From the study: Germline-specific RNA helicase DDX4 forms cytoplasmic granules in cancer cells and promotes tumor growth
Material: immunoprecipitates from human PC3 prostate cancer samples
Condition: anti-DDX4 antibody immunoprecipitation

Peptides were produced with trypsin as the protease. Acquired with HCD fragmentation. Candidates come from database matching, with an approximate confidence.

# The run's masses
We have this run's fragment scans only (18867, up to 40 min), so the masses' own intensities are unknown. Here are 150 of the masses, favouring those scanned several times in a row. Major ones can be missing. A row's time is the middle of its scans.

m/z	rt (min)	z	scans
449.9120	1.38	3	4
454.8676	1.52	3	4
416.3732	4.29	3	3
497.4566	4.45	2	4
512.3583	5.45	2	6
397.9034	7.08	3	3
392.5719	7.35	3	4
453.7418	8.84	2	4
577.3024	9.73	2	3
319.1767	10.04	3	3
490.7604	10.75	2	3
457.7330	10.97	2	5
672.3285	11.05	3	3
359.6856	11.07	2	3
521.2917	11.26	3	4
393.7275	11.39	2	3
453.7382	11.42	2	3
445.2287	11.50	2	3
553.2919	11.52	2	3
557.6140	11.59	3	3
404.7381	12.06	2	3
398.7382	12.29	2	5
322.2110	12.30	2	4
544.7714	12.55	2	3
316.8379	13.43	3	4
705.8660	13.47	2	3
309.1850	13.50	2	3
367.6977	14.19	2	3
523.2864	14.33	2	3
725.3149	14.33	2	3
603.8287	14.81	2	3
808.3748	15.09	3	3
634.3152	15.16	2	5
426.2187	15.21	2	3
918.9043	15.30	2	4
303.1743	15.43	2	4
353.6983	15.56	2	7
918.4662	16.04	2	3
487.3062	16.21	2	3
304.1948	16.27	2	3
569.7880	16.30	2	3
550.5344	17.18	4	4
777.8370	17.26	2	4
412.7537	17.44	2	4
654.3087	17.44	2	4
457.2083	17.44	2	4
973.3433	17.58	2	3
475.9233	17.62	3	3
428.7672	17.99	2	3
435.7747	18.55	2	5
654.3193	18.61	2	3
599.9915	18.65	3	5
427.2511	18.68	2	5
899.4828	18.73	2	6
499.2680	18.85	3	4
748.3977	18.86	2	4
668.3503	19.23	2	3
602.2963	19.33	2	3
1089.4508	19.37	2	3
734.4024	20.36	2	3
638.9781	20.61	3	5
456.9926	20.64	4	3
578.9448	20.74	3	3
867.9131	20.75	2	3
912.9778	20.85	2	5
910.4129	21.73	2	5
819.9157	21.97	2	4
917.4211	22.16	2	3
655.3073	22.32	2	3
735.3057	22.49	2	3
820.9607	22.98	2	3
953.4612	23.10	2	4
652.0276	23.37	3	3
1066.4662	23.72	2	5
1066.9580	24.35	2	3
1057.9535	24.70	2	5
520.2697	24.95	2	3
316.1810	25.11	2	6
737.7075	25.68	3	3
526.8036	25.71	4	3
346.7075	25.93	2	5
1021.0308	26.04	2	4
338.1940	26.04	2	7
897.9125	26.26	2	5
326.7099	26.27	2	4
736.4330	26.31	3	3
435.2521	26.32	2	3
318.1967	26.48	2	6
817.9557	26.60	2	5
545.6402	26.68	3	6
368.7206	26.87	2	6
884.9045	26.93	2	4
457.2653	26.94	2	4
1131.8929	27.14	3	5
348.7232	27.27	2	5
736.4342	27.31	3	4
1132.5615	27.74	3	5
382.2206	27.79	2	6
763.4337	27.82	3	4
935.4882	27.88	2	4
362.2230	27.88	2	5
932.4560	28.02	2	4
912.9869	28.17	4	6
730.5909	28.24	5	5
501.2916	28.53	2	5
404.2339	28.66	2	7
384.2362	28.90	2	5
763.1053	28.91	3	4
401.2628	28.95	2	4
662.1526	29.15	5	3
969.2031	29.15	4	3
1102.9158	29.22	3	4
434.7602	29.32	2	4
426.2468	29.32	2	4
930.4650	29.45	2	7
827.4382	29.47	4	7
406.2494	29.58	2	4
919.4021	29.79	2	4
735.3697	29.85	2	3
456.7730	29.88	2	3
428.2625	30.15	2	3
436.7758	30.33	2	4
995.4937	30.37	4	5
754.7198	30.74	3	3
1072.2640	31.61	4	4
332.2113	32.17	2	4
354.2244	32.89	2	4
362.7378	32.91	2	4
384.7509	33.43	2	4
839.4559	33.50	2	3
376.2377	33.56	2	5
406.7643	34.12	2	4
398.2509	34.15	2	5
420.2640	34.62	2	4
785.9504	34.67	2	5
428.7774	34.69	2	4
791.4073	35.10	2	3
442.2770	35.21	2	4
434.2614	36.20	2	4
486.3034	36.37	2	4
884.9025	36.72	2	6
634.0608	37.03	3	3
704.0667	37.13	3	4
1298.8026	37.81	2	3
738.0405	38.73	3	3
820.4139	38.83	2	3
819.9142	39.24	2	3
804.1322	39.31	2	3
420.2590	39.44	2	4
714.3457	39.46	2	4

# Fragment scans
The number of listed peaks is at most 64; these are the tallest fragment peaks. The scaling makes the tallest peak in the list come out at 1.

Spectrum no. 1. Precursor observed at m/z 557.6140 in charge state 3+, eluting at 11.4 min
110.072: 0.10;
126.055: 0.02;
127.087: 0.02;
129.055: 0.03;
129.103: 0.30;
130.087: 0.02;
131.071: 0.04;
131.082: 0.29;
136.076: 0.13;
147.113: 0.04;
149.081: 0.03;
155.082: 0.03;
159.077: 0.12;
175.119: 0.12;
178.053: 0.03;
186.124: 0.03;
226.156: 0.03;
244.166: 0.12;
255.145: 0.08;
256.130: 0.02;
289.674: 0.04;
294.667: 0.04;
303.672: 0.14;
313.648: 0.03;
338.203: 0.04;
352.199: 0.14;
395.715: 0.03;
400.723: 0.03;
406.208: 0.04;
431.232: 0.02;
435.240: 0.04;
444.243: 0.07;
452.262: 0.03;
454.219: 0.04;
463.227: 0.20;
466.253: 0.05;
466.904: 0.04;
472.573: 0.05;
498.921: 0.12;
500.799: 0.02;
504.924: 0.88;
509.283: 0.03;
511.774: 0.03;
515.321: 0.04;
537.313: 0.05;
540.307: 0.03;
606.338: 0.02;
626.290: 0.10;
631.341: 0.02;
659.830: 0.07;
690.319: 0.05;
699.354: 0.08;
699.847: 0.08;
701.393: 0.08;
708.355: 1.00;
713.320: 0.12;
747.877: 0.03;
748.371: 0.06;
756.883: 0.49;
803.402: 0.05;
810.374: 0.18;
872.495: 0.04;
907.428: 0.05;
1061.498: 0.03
Assignment: SAPPTRGPPPSYGGSSR [firm, 99%]
Interpreted peaks:
127.087 → internal GP-CO
131.082 → a2
136.076 → immonium Y
155.082 → internal GP
159.077 → b2
175.119 → y1
256.130 → b3
313.648 → y6++
406.208 → y4
431.232 → b9++
452.262 → internal PPTR
454.219 → y9++
463.227 → y5
472.573 → y14+++
504.924 → y15+++
509.283 → internal PPTRG
606.338 → internal PPTRGP
626.290 → y6
659.830 → y13++
699.354 → y14-H2O++
699.847 → y14-NH3++
708.355 → y14++
713.320 → y7
747.877 → y15-H2O++
748.371 → y15-NH3++
756.883 → y15++
810.374 → y8
907.428 → y9
1061.498 → y11

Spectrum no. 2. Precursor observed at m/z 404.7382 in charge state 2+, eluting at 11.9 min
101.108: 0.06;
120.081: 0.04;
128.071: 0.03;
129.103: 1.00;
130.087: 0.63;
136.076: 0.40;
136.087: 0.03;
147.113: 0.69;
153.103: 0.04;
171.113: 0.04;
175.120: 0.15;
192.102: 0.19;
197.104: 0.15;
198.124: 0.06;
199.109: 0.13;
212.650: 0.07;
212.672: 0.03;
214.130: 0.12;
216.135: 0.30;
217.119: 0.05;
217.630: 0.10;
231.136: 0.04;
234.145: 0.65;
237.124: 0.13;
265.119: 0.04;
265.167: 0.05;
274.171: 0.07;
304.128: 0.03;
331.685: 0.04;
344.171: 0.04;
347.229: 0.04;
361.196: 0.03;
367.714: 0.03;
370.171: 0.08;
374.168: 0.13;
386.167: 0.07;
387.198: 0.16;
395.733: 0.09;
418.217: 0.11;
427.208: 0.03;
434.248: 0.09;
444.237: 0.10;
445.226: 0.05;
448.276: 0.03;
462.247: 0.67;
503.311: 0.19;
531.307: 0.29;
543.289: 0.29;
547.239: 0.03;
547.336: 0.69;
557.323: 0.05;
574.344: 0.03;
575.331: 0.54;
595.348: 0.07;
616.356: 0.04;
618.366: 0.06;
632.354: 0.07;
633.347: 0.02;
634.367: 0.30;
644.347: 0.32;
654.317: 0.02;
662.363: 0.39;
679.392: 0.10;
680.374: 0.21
Assignment: GRFTISK [firm, 99%]
Interpreted peaks:
101.108 → immonium K
120.081 → immonium F
129.103 → y1-H2O
130.087 → y1-NH3
147.113 → y1
197.104 → b2-NH3
214.130 → b2
216.135 → y2-H2O
217.119 → y2-NH3
234.145 → y2
331.685 → b6++
344.171 → b3-NH3
347.229 → y3
361.196 → b3
367.714 → y6-NH3++
395.733 → p-H2O++
434.248 → a4
444.237 → b4-H2O
448.276 → y4
462.247 → b4
547.336 → a5
557.323 → b5-H2O
575.331 → b5
595.348 → y5
634.367 → a6
644.347 → b6-H2O
662.363 → b6

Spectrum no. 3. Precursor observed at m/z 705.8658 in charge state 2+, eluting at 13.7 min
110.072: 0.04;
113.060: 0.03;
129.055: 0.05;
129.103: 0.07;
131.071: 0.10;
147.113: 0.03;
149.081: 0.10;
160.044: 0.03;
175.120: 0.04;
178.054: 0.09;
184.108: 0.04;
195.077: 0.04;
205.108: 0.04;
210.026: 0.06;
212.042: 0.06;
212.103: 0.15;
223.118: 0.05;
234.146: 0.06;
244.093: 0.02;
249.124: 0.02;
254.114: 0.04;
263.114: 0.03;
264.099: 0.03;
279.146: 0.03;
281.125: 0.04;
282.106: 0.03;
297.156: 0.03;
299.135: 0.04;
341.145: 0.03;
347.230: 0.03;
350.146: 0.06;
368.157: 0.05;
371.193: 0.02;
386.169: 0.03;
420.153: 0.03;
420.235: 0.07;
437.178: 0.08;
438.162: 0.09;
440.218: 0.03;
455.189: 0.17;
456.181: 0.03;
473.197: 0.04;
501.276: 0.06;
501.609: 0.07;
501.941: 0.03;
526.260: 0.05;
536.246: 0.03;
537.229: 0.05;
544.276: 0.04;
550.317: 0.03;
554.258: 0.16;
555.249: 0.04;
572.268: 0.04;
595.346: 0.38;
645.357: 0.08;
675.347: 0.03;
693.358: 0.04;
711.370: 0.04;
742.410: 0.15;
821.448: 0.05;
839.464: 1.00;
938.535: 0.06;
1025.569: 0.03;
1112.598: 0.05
Assignment: NPSSSVPPPSAGSVK [firm, 99%]
Interpreted peaks:
129.103 → y1-H2O
147.113 → y1
184.108 → a2
195.077 → b2-NH3
212.103 → b2
281.125 → b3-H2O
282.106 → b3-NH3
299.135 → b3
368.157 → b4-H2O
371.193 → internal SSVP
386.169 → b4
420.235 → y9++
455.189 → b5-H2O
473.197 → b5
544.276 → a6
554.258 → b6-H2O
572.268 → b6
645.357 → y7
742.410 → y8
821.448 → y9-H2O
839.464 → y9
938.535 → y10
1025.569 → y11
1112.598 → y12

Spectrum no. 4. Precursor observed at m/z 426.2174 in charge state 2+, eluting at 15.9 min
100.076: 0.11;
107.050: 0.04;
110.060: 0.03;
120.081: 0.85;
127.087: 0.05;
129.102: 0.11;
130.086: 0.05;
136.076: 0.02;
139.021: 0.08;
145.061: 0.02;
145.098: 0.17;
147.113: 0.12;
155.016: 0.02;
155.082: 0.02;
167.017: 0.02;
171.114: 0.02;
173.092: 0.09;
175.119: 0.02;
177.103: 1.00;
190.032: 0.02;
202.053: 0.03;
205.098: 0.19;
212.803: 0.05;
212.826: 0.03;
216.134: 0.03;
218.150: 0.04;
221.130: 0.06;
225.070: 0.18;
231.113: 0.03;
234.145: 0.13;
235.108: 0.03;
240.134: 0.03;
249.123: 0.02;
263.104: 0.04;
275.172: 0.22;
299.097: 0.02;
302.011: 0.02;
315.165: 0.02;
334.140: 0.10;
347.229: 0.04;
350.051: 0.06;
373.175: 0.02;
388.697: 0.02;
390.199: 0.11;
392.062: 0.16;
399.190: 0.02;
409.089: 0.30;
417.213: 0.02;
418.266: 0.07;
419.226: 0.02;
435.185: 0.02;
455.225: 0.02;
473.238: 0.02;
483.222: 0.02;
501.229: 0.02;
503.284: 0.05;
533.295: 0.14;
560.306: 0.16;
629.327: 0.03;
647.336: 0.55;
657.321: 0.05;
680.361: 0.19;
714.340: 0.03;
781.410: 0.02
Assignment: GFSGLDGAK [firm, 99%]
Interpreted peaks:
120.081 → immonium F
129.102 → y1-H2O
130.086 → y1-NH3
145.061 → internal SG
147.113 → y1
171.114 → internal GL
177.103 → a2
205.098 → b2
218.150 → y2
235.108 → internal FS
275.172 → y3
315.165 → y7-H2O++
373.175 → y4-NH3
388.697 → y8-H2O++
390.199 → y4
417.213 → p-H2O++
503.284 → y5
560.306 → y6
629.327 → y7-H2O
647.336 → y7

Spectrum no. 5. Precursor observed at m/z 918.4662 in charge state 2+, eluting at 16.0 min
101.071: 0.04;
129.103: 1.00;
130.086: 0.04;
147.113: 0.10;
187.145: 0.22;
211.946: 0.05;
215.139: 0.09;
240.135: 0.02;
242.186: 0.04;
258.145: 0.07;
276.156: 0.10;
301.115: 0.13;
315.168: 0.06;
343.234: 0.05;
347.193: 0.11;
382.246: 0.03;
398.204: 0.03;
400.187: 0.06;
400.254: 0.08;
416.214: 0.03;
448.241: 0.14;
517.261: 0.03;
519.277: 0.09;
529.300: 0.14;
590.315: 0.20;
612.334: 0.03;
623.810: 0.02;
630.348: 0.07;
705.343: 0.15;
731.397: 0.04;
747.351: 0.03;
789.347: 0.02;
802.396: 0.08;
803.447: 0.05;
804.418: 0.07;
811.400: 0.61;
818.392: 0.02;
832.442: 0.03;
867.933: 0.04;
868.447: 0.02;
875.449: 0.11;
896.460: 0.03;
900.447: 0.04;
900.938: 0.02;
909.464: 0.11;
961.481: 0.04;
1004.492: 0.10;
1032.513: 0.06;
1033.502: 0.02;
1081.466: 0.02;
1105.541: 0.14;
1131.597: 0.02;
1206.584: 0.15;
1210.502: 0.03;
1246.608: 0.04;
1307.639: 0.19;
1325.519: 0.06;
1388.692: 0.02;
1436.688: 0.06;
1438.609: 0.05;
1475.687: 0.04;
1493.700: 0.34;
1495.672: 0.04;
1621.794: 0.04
Assignment: TLKGETTTEAVDAATAEK [firm, 99%]
Interpreted peaks:
129.103 → y1-H2O
130.086 → y1-NH3
147.113 → y1
187.145 → a2
215.139 → b2
242.186 → internal LK
258.145 → y2-H2O
276.156 → y2
315.168 → internal KGE
343.234 → b3
347.193 → y3
382.246 → b4-H2O
400.254 → b4
416.214 → internal KGET
448.241 → y4
519.277 → y5
529.300 → b5
590.315 → y6
612.334 → b6-H2O
623.810 → b12++
630.348 → b6
705.343 → y7
731.397 → b7
747.351 → y15++
802.396 → y16-H2O++
804.418 → y8
811.400 → y16++
832.442 → b8
867.933 → y17++
875.449 → y9
909.464 → p-H2O++
961.481 → b9
1004.492 → y10
1032.513 → b10
1105.541 → y11
1131.597 → b11
1206.584 → y12
1246.608 → b12
1307.639 → y13
1388.692 → b14
1436.688 → y14
1475.687 → y15-H2O
1493.700 → y15
1621.794 → y16

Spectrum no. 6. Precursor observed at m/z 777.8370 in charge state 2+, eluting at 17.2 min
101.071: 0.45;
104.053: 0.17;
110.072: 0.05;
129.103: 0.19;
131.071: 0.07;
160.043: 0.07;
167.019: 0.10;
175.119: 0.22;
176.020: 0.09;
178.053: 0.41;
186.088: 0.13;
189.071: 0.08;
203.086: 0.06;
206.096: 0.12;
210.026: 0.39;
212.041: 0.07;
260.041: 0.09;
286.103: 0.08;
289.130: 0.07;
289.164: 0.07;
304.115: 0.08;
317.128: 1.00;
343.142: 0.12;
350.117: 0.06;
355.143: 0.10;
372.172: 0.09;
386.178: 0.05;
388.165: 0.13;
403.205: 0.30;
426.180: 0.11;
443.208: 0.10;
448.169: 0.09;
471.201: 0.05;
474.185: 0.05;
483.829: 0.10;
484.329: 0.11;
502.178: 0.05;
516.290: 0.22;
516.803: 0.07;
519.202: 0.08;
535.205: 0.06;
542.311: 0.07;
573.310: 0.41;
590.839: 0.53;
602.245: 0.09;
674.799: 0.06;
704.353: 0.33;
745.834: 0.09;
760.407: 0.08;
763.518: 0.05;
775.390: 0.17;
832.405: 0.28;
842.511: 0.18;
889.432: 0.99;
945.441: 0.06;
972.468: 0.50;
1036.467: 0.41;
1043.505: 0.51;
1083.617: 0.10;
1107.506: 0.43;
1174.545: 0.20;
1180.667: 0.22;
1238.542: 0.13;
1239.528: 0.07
Assignment: MGQMAM[Oxidation]GGAMGINNR [firm, 99%]
Interpreted peaks:
101.071 → immonium Q
104.053 → immonium M
175.119 → y1
186.088 → internal GQ
189.071 → b2
203.086 → internal MA
289.130 → a3
289.164 → y2
317.128 → b3
386.178 → y3-NH3
388.165 → internal GQMA
403.205 → y3
448.169 → b4
502.178 → b5-NH3
516.290 → y4
519.202 → b5
573.310 → y5
602.245 → b6-CH4SO
704.353 → y6
745.834 → p-CH4SO++
775.390 → y7
832.405 → y8
889.432 → y9
972.468 → y10-CH4SO
1036.467 → y10
1043.505 → y11-CH4SO
1107.506 → y11
1174.545 → y12-CH4SO
1238.542 → y12

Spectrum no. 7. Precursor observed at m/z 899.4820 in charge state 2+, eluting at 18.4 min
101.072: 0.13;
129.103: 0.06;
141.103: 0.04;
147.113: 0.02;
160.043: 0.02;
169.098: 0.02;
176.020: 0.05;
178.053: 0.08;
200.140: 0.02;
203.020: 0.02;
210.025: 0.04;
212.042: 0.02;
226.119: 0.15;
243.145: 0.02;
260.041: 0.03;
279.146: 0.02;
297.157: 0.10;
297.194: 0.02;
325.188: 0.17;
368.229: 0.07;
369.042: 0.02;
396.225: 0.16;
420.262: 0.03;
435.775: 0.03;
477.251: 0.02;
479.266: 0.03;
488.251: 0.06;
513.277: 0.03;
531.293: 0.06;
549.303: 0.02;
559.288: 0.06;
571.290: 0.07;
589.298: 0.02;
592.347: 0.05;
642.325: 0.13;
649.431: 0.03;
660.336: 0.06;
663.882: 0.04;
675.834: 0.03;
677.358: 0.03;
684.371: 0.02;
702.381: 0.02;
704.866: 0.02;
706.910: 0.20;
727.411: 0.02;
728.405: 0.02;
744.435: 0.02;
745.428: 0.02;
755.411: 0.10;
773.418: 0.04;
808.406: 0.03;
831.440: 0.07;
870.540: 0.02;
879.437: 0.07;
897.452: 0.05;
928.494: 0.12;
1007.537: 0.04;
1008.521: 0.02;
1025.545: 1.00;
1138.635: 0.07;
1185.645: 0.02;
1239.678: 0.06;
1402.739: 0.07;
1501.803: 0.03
Assignment: APQVYTIPPPKEQMAK [firm, 99%]
Interpreted peaks:
101.072 → immonium Q
129.103 → y1-H2O
141.103 → a2
147.113 → y1
169.098 → b2
200.140 → y2-H2O
226.119 → internal PQ
279.146 → b3-H2O
297.157 → b3
325.188 → internal PQV
368.229 → a4
396.225 → b4
420.262 → internal PPPK
477.251 → y4
488.251 → internal PQVY
513.277 → y9++
531.293 → a5
549.303 → internal PPPKE
559.288 → b5
589.298 → internal PQVYT
642.325 → b6-H2O
660.336 → b6
677.358 → internal PPPKEQ
702.381 → internal PQVYTI
745.428 → a7
755.411 → b7-H2O
773.418 → b7
831.440 → y7
928.494 → y8
1007.537 → y9-H2O
1008.521 → y9-NH3
1025.545 → y9
1138.635 → y10
1239.678 → y11
1402.739 → y12
1501.803 → y13

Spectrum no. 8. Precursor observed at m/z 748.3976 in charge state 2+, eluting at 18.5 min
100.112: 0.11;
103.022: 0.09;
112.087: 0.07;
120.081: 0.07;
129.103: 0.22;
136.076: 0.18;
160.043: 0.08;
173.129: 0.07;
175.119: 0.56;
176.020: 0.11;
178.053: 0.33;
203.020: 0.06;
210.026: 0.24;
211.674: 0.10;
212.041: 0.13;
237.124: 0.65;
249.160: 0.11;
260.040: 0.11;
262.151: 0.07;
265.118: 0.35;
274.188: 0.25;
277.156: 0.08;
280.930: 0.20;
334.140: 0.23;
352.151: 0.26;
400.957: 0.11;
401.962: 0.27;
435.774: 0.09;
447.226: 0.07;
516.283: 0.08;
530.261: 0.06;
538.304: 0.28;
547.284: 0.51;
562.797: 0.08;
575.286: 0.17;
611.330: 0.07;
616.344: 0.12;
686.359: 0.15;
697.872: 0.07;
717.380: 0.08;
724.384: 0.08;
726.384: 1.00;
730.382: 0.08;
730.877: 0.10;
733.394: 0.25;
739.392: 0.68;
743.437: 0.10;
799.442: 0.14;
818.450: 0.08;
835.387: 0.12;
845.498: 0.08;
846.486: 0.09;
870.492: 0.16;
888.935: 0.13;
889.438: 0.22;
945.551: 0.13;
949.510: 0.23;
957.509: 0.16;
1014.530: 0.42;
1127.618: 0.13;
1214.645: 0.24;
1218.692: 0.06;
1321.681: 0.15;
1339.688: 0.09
Assignment: TYSLGSALRPSTSR [firm, 99%]
Interpreted peaks:
112.087 → immonium R-NH3
136.076 → immonium Y
175.119 → y1
237.124 → a2
262.151 → y2
265.118 → b2
334.140 → b3-H2O
352.151 → b3
447.226 → b4-H2O
516.283 → y10++
530.261 → y5-NH3
547.284 → y5
616.344 → y12++
686.359 → y6-NH3
697.872 → y13++
739.392 → p-H2O++
799.442 → y7-NH3
949.510 → b9
957.509 → y9-NH3
1014.530 → y10-NH3
1127.618 → y11-NH3
1214.645 → y12-NH3
1321.681 → b13

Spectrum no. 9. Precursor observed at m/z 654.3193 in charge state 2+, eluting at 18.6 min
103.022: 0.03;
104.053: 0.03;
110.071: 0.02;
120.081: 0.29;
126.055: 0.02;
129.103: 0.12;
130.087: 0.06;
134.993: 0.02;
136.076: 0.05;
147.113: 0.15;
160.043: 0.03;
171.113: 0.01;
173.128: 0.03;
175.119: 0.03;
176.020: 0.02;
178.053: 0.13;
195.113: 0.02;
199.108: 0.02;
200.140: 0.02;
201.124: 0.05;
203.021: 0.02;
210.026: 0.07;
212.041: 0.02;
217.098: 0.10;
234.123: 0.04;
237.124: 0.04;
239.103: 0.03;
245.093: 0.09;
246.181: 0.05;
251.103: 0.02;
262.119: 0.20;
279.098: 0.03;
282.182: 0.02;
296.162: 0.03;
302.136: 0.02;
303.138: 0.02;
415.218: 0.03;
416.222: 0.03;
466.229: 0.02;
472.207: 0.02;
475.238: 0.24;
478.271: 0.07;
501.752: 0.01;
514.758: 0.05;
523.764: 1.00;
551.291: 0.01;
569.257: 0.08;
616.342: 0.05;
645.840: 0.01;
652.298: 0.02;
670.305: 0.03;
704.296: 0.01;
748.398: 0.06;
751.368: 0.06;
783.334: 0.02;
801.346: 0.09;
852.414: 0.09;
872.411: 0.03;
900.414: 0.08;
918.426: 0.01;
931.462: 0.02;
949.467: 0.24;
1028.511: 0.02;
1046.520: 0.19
Assignment: FNPPTGTDTMVK [firm, 99%]
Interpreted peaks:
104.053 → immonium M
120.081 → immonium F
129.103 → y1-H2O
130.087 → y1-NH3
147.113 → y1
171.113 → internal PT-CO
195.113 → internal PP
199.108 → internal PT
234.123 → a2
245.093 → b2-NH3
246.181 → y2
262.119 → b2
296.162 → internal PPT
466.229 → y9-H2O++
472.207 → internal PTGTD
475.238 → y9++
478.271 → y4
514.758 → y10-H2O++
523.764 → y10++
569.257 → internal PPTGTD
751.368 → y7
852.414 → y8
931.462 → y9-H2O
949.467 → y9
1028.511 → y10-H2O
1046.520 → y10

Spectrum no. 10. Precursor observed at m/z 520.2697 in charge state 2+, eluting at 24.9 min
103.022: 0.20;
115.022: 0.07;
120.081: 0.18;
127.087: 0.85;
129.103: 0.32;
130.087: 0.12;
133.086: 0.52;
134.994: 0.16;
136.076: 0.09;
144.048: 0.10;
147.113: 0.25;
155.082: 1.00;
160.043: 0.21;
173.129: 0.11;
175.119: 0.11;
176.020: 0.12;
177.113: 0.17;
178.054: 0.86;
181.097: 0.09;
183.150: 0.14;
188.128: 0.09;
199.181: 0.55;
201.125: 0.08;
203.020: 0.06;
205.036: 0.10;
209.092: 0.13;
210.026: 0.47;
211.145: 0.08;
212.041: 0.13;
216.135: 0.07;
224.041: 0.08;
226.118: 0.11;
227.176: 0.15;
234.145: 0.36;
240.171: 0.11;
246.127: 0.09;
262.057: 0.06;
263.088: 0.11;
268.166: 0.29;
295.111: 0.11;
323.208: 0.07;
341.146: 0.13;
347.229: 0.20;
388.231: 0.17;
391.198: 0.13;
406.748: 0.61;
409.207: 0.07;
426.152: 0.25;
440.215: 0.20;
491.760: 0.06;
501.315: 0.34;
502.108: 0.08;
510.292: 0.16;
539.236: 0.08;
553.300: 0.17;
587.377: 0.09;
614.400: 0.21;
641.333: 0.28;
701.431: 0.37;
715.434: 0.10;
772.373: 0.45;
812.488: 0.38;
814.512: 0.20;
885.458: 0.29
Assignment: GPLMMYISK [firm, 99%]
Interpreted peaks:
127.087 → a2
129.103 → y1-H2O
130.087 → y1-NH3
136.076 → immonium Y
147.113 → y1
155.082 → b2
216.135 → y2-H2O
234.145 → y2
240.171 → a3
268.166 → b3
347.229 → y3
426.152 → internal MMY
491.760 → y8++
510.292 → y4
539.236 → internal LMMY
641.333 → y5
772.373 → y6
885.458 → y7

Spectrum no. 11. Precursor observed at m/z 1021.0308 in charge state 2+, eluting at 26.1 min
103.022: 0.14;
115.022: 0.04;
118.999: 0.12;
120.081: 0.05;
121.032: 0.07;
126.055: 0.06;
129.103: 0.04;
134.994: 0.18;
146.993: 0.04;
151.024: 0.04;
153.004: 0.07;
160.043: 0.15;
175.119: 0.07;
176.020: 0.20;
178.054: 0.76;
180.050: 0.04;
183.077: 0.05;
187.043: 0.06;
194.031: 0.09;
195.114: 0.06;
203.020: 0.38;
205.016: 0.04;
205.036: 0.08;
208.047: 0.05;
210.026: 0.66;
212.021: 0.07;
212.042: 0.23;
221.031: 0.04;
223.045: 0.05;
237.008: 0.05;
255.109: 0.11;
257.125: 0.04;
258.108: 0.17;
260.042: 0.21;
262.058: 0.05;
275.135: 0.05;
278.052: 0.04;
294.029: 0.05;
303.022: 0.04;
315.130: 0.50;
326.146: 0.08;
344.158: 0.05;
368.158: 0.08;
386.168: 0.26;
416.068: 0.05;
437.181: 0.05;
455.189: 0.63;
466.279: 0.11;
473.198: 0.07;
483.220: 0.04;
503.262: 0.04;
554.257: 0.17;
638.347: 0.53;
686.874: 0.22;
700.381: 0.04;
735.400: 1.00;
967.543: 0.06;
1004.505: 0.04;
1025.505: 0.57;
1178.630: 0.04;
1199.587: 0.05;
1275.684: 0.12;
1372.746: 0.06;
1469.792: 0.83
Assignment: [Acetyl]-SAGGASVPPPPNPAVSFPPPR [firm, 99%]
Interpreted peaks:
120.081 → immonium F
175.119 → y1
183.077 → b2-H2O
195.114 → internal PP
257.125 → internal AGGA
258.108 → b3
315.130 → b4
368.158 → b5-H2O
386.168 → b5
455.189 → b6-H2O
466.279 → y4
473.198 → b6
503.262 → internal PPPPN
554.257 → b7-H2O
638.347 → y12++
686.874 → y13++
700.381 → y6
735.400 → y14++
967.543 → y9
1178.630 → y11
1275.684 → y12
1372.746 → y13
1469.792 → y14

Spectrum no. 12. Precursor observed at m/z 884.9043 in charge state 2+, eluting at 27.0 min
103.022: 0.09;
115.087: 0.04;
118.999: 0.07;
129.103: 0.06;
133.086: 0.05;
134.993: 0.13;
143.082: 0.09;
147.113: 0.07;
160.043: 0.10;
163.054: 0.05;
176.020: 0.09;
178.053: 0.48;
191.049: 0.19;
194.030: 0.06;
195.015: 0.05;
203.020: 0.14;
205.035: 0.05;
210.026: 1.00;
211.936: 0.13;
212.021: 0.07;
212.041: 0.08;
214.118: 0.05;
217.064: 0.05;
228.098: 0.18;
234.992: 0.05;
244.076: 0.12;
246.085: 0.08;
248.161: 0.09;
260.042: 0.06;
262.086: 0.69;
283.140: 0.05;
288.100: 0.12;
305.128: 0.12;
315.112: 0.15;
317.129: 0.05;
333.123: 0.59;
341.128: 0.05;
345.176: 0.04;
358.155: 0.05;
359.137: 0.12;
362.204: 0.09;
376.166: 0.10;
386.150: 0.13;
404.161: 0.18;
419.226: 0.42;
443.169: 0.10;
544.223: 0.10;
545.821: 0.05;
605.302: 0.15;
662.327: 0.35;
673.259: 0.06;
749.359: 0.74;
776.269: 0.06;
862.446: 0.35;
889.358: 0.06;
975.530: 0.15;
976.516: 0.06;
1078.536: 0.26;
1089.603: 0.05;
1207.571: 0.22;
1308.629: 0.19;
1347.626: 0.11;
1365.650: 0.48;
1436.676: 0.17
Assignment: SCAAAGTECLISGWGNTK [firm, 99%]
Interpreted peaks:
115.087 → internal AA-CO
129.103 → y1-H2O
143.082 → internal AA
147.113 → y1
163.054 → a2
191.049 → b2
214.118 → internal AAA
244.076 → b3-H2O
248.161 → y2
262.086 → b3
305.128 → a4
315.112 → b4-H2O
317.129 → internal CAAA
333.123 → b4
345.176 → y3-NH3
362.204 → y3
376.166 → a5
386.150 → b5-H2O
404.161 → b5
419.226 → y4
443.169 → b6-H2O
544.223 → b7-H2O
605.302 → y5
662.327 → y6
673.259 → b8-H2O
749.359 → y7
776.269 → b9-H2O
862.446 → y8
889.358 → b10-H2O
975.530 → y9
1078.536 → y10
1207.571 → y11
1308.629 → y12
1365.650 → y13
1436.676 → y14

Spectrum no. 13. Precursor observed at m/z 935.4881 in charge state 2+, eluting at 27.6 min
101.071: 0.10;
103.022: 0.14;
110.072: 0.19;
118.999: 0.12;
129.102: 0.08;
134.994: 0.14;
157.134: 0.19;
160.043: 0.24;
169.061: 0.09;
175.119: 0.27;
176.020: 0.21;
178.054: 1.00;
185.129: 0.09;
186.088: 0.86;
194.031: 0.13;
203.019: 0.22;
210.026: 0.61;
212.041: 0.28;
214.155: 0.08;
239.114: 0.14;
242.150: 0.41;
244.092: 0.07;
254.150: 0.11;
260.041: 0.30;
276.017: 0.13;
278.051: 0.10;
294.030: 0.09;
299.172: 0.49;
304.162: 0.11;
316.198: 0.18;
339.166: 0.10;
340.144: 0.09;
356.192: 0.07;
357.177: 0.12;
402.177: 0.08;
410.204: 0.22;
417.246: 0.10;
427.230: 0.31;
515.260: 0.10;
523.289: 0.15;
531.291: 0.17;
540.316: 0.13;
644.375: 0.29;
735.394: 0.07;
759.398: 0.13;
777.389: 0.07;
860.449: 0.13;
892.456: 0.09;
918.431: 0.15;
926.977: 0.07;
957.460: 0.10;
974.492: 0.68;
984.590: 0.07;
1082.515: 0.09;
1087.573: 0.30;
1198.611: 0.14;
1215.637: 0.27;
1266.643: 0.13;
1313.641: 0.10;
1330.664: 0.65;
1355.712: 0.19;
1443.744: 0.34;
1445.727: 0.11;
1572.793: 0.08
Assignment: ANLQIDQINTDLNLER [firm, 99%]
Interpreted peaks:
101.071 → immonium Q
169.061 → b2-NH3
175.119 → y1
186.088 → b2
214.155 → internal LQ-CO
242.150 → internal LQ
244.092 → internal DQ
299.172 → b3
304.162 → y2
356.192 → internal NLQ
357.177 → internal QID
410.204 → b4-NH3
417.246 → y3
427.230 → b4
523.289 → b5-NH3
531.291 → y4
540.316 → b5
644.375 → y5
759.398 → y6
860.449 → y7
926.977 → p-NH3++
957.460 → y8-NH3
974.492 → y8
1087.573 → y9
1198.611 → y10-NH3
1215.637 → y10
1313.641 → y11-NH3
1330.664 → y11
1443.744 → y12

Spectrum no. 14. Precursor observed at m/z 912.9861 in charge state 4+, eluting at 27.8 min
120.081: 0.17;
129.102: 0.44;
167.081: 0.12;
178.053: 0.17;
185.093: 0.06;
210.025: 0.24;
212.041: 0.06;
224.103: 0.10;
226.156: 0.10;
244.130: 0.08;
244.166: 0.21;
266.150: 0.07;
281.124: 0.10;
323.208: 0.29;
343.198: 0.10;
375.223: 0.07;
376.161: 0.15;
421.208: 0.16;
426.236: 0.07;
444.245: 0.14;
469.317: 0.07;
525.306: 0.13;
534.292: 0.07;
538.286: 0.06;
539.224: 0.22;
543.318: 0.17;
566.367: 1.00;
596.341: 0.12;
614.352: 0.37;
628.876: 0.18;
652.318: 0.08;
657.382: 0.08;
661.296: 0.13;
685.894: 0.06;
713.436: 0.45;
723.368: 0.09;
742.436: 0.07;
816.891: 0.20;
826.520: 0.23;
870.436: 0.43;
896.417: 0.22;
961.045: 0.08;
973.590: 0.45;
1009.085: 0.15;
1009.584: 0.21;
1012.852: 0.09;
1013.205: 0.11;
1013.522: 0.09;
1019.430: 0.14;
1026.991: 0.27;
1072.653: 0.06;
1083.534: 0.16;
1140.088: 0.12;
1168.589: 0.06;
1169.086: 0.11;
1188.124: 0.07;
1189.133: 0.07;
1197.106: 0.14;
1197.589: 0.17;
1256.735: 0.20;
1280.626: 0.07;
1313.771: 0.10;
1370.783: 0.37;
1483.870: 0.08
Assignment: VDKTVAPSTC[Carbamidomethyl]SKPTC[Carbamidomethyl]PPPELLGGPSVFIFPPKPK [firm, 99%]
Interpreted peaks:
120.081 → immonium F
129.102 → y1-H2O
167.081 → internal PS-H2O
185.093 → internal PS
226.156 → y2-H2O
244.130 → internal DK
244.166 → y2
323.208 → internal PPK
343.198 → b3
421.208 → internal PPPE
426.236 → b4-H2O
444.245 → b4
469.317 → y4
525.306 → b5-H2O
534.292 → internal PPPEL
543.318 → b5
566.367 → y5
596.341 → b6-H2O
614.352 → b6
628.876 → y11++
657.382 → y12++
661.296 → internal PSTC[Carbamidomethyl]SK
685.894 → y13++
713.436 → y6
742.436 → y14++
816.891 → b15++
826.520 → y7
973.590 → y8
1009.085 → y19++
1009.584 → y19++ M+1
1026.991 → b19++
1072.653 → y9
1083.534 → b20++
1140.088 → b21++
1168.589 → b22++
1169.086 → b22++ M+1
1197.106 → b23++
1256.735 → y11
1280.626 → b25-NH3++
1313.771 → y12
1370.783 → y13
1483.870 → y14

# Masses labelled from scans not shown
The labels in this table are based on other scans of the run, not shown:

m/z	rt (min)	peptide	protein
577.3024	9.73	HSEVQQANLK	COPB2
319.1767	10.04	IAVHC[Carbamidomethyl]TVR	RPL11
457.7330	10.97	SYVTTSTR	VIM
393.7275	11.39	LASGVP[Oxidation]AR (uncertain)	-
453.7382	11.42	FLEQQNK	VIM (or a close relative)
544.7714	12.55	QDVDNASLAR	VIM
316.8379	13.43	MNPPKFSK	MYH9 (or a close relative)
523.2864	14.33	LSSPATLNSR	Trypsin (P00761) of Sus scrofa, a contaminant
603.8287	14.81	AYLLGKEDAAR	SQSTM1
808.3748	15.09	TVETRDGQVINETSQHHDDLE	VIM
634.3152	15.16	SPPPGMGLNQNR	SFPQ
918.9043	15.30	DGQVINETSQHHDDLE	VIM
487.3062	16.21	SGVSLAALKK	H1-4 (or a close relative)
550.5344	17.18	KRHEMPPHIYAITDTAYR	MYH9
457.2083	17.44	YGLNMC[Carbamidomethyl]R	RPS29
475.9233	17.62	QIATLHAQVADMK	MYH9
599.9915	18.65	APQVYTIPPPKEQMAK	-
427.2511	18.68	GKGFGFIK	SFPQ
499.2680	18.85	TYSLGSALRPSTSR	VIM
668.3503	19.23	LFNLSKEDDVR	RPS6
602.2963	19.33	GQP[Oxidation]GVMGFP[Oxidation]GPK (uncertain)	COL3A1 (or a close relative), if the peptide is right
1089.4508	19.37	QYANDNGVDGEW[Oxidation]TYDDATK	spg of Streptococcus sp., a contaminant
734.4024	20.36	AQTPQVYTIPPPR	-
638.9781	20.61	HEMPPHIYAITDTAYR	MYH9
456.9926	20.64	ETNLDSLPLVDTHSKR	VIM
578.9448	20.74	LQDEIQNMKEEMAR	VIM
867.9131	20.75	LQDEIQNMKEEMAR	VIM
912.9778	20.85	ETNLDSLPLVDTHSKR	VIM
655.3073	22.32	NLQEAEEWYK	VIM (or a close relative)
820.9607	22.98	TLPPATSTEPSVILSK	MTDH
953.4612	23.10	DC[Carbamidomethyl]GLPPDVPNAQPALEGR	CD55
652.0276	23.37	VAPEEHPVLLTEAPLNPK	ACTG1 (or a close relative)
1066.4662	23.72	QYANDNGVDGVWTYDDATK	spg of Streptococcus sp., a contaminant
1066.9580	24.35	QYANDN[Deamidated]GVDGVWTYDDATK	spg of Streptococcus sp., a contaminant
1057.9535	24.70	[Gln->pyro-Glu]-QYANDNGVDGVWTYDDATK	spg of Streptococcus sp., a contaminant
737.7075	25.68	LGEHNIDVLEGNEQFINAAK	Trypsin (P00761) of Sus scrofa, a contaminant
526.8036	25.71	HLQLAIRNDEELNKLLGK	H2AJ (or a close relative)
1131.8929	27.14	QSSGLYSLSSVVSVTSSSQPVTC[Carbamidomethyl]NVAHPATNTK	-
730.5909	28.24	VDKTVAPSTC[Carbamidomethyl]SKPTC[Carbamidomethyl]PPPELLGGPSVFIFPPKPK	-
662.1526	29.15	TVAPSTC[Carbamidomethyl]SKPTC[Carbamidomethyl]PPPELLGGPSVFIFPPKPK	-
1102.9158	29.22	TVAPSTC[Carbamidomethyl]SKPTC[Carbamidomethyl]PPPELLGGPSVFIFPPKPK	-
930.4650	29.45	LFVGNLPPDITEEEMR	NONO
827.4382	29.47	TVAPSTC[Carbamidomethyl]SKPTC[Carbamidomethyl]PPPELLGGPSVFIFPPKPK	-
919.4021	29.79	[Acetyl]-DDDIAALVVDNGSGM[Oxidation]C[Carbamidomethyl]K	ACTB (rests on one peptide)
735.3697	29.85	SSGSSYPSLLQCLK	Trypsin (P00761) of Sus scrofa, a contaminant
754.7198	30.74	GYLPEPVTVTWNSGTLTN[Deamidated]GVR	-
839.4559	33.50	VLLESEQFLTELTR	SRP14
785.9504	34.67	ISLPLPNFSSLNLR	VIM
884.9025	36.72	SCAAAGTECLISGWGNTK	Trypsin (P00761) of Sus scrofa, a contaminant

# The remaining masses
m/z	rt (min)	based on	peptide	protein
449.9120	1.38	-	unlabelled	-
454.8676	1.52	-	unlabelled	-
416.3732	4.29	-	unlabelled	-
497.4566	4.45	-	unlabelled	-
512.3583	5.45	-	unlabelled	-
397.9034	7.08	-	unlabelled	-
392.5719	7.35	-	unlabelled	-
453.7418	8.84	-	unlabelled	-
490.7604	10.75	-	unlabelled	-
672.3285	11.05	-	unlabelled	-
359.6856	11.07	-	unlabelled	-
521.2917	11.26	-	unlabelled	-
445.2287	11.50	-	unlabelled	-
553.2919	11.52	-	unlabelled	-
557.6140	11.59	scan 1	SAPPTRGPPPSYGGSSR	RBMX
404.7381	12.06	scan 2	GRFTISK	-
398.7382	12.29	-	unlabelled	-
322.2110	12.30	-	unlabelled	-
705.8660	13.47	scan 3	NPSSSVPPPSAGSVK	LMO7
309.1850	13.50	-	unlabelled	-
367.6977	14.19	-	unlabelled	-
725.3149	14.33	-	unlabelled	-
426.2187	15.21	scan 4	GFSGLDGAK	COL1A1
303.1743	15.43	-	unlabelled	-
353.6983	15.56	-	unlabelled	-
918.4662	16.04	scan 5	TLKGETTTEAVDAATAEK	spg of Streptococcus sp., a contaminant
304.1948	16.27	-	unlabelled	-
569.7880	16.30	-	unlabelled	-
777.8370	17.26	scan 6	MGQMAM[Oxidation]GGAMGINNR	NONO
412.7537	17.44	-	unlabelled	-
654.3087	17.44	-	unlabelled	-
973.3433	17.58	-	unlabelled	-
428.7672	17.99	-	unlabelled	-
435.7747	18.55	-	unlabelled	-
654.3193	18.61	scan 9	FNPPTGTDTMVK	NUP98
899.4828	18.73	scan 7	APQVYTIPPPKEQMAK	-
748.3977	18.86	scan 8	TYSLGSALRPSTSR	VIM
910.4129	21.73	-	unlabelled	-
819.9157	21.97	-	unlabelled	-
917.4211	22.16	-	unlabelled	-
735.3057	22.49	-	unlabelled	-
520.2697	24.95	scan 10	GPLMMYISK	EEF2
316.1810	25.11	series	probably a PEG-type polymer or detergent, in a series with steps of C2H4O	-
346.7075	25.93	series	probably a PEG-type polymer or detergent, in a series with steps of C2H4O	-
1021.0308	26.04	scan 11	[Acetyl]-SAGGASVPPPPNPAVSFPPPR	MAL2
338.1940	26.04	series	probably a PEG-type polymer or detergent, in a series with steps of C2H4O	-
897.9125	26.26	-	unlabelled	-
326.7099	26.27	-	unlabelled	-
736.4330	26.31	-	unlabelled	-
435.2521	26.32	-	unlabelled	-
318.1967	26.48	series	probably a PEG-type polymer or detergent, in a series with steps of C2H4O	-
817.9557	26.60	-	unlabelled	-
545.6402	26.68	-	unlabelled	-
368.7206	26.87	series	probably a PEG-type polymer or detergent, in a series with steps of C2H4O	-
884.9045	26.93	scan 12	SCAAAGTECLISGWGNTK	Trypsin (P00761) of Sus scrofa, a contaminant
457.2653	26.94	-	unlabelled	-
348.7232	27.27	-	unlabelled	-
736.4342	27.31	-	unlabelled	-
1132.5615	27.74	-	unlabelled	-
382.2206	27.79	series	probably a PEG-type polymer or detergent, in a series with steps of C2H4O	-
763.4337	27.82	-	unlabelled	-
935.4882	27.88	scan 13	ANLQIDQINTDLNLER	MYH9
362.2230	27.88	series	probably a PEG-type polymer or detergent, in a series with steps of C2H4O	-
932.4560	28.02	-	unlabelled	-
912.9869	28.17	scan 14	VDKTVAPSTC[Carbamidomethyl]SKPTC[Carbamidomethyl]PPPELLGGPSVFIFPPKPK	-
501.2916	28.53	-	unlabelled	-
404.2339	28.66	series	probably a PEG-type polymer or detergent, in a series with steps of C2H4O	-
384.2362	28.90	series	probably a PEG-type polymer or detergent, in a series with steps of C2H4O	-
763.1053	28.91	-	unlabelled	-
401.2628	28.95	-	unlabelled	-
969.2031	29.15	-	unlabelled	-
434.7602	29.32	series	probably a PEG-type polymer or detergent, in a series with steps of C2H4O	-
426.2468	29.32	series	probably a PEG-type polymer or detergent, in a series with steps of C2H4O	-
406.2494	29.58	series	probably a PEG-type polymer or detergent, in a series with steps of C2H4O	-
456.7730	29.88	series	probably a PEG-type polymer or detergent, in a series with steps of C2H4O	-
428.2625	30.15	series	probably a PEG-type polymer or detergent, in a series with steps of C2H4O	-
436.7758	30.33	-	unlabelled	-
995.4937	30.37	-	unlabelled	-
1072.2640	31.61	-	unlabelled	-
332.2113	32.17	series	probably a PEG-type polymer or detergent, in a series with steps of C2H4O	-
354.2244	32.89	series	probably a PEG-type polymer or detergent, in a series with steps of C2H4O	-
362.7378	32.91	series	probably a PEG-type polymer or detergent, in a series with steps of C2H4O	-
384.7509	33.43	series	probably a PEG-type polymer or detergent, in a series with steps of C2H4O	-
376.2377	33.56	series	probably a PEG-type polymer or detergent, in a series with steps of C2H4O	-
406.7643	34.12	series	probably a PEG-type polymer or detergent, in a series with steps of C2H4O	-
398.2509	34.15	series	probably a PEG-type polymer or detergent, in a series with steps of C2H4O	-
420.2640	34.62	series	probably a PEG-type polymer or detergent, in a series with steps of C2H4O	-
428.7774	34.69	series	probably a PEG-type polymer or detergent, in a series with steps of C2H4O	-
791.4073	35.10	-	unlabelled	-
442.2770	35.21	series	probably a PEG-type polymer or detergent, in a series with steps of C2H4O	-
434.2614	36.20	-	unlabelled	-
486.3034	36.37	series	probably a PEG-type polymer or detergent, in a series with steps of C2H4O	-
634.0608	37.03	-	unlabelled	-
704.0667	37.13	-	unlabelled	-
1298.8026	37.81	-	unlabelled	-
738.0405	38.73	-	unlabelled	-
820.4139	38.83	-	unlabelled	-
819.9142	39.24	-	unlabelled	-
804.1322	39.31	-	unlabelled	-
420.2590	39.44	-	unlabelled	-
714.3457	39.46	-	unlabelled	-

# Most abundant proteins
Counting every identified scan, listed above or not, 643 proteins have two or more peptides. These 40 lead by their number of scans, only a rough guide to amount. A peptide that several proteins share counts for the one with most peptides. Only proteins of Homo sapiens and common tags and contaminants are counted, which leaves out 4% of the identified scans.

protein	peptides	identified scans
Plectin (PLEC, Q15149)	336	501
Myosin-9 (MYH9, P35579)	204	469
Vimentin (VIM, P08670)	79	248
Splicing factor, proline- and glutamine-rich (SFPQ, P23246)	61	146
Protein PRRC2C (PRRC2C, Q9Y520)	82	128
Non-POU domain-containing octamer-binding protein (NONO, Q15233)	50	118
Fibrillin-1 (FBN1, P35555)	68	113
Actin, cytoplasmic 2 (ACTG1, P63261)	38	98
LIM domain only protein 7 (LMO7, Q8WWI1)	66	95
Immunoglobulin G-binding protein G (spg, P06654, Streptococcus sp.), a common contaminant	24	89
Prelamin-A/C (LMNA, P02545)	53	73
Trypsin (P00761, Sus scrofa), a common contaminant	14	66
Keratin, type II cytoskeletal 1 (KRT1, P04264), a common contaminant	41	64
Spectrin beta chain, non-erythrocytic 1 (SPTBN1, Q01082)	50	59
Spectrin alpha chain, non-erythrocytic 1 (SPTAN1, Q13813)	50	59
Poly [ADP-ribose] polymerase 1 (PARP1, P09874)	45	58
Fibrillin-2 (FBN2, P35556)	42	53
Ribosome-binding protein 1 (RRBP1, Q9P2E9)	38	52
RNA-binding motif protein, X chromosome (RBMX, P38159)	33	52
Isoform 2 of Tropomyosin alpha-3 chain (TPM3, P06753-2)	33	50
Myosin-10 (MYH10, P35580)	37	49
Keratin, type I cytoskeletal 10 (KRT10, P13645), a common contaminant	34	49
RNA-binding protein 14 (RBM14, Q96PK6)	31	45
Histone H1.4 (H1-4, P10412)	17	45
MICOS complex subunit MIC60 (IMMT, Q16891)	26	42
Basement membrane-specific heparan sulfate proteoglycan core protein (HSPG2, P98160)	36	41
Unconventional myosin-Ic (MYO1C, O00159)	34	41
Large ribosomal subunit protein uL4 (RPL4, P36578)	30	41
ATPase family AAA domain-containing protein 3A (ATAD3A, Q9NVI7)	32	39
Probable ATP-dependent RNA helicase DDX5 (DDX5, P17844)	30	39
Heterogeneous nuclear ribonucleoprotein M (HNRNPM, P52272)	30	38
RNA-binding protein FXR1 (FXR1, P51114)	23	38
Polyadenylate-binding protein 1 (PABPC1, P11940)	25	37
Large ribosomal subunit protein eL8 (RPL7A, P62424)	24	37
Unconventional myosin-Ib (MYO1B, O43795)	28	36
Heat shock cognate 71 kDa protein (HSPA8, P11142)	25	36
Coronin-1C (CORO1C, Q9ULV4)	24	36
Hornerin (HRNR, Q86YZ3), a common contaminant	21	34
Eukaryotic translation initiation factor 3 subunit A (EIF3A, Q14152)	30	33
Nestin (NES, P48681)	26	33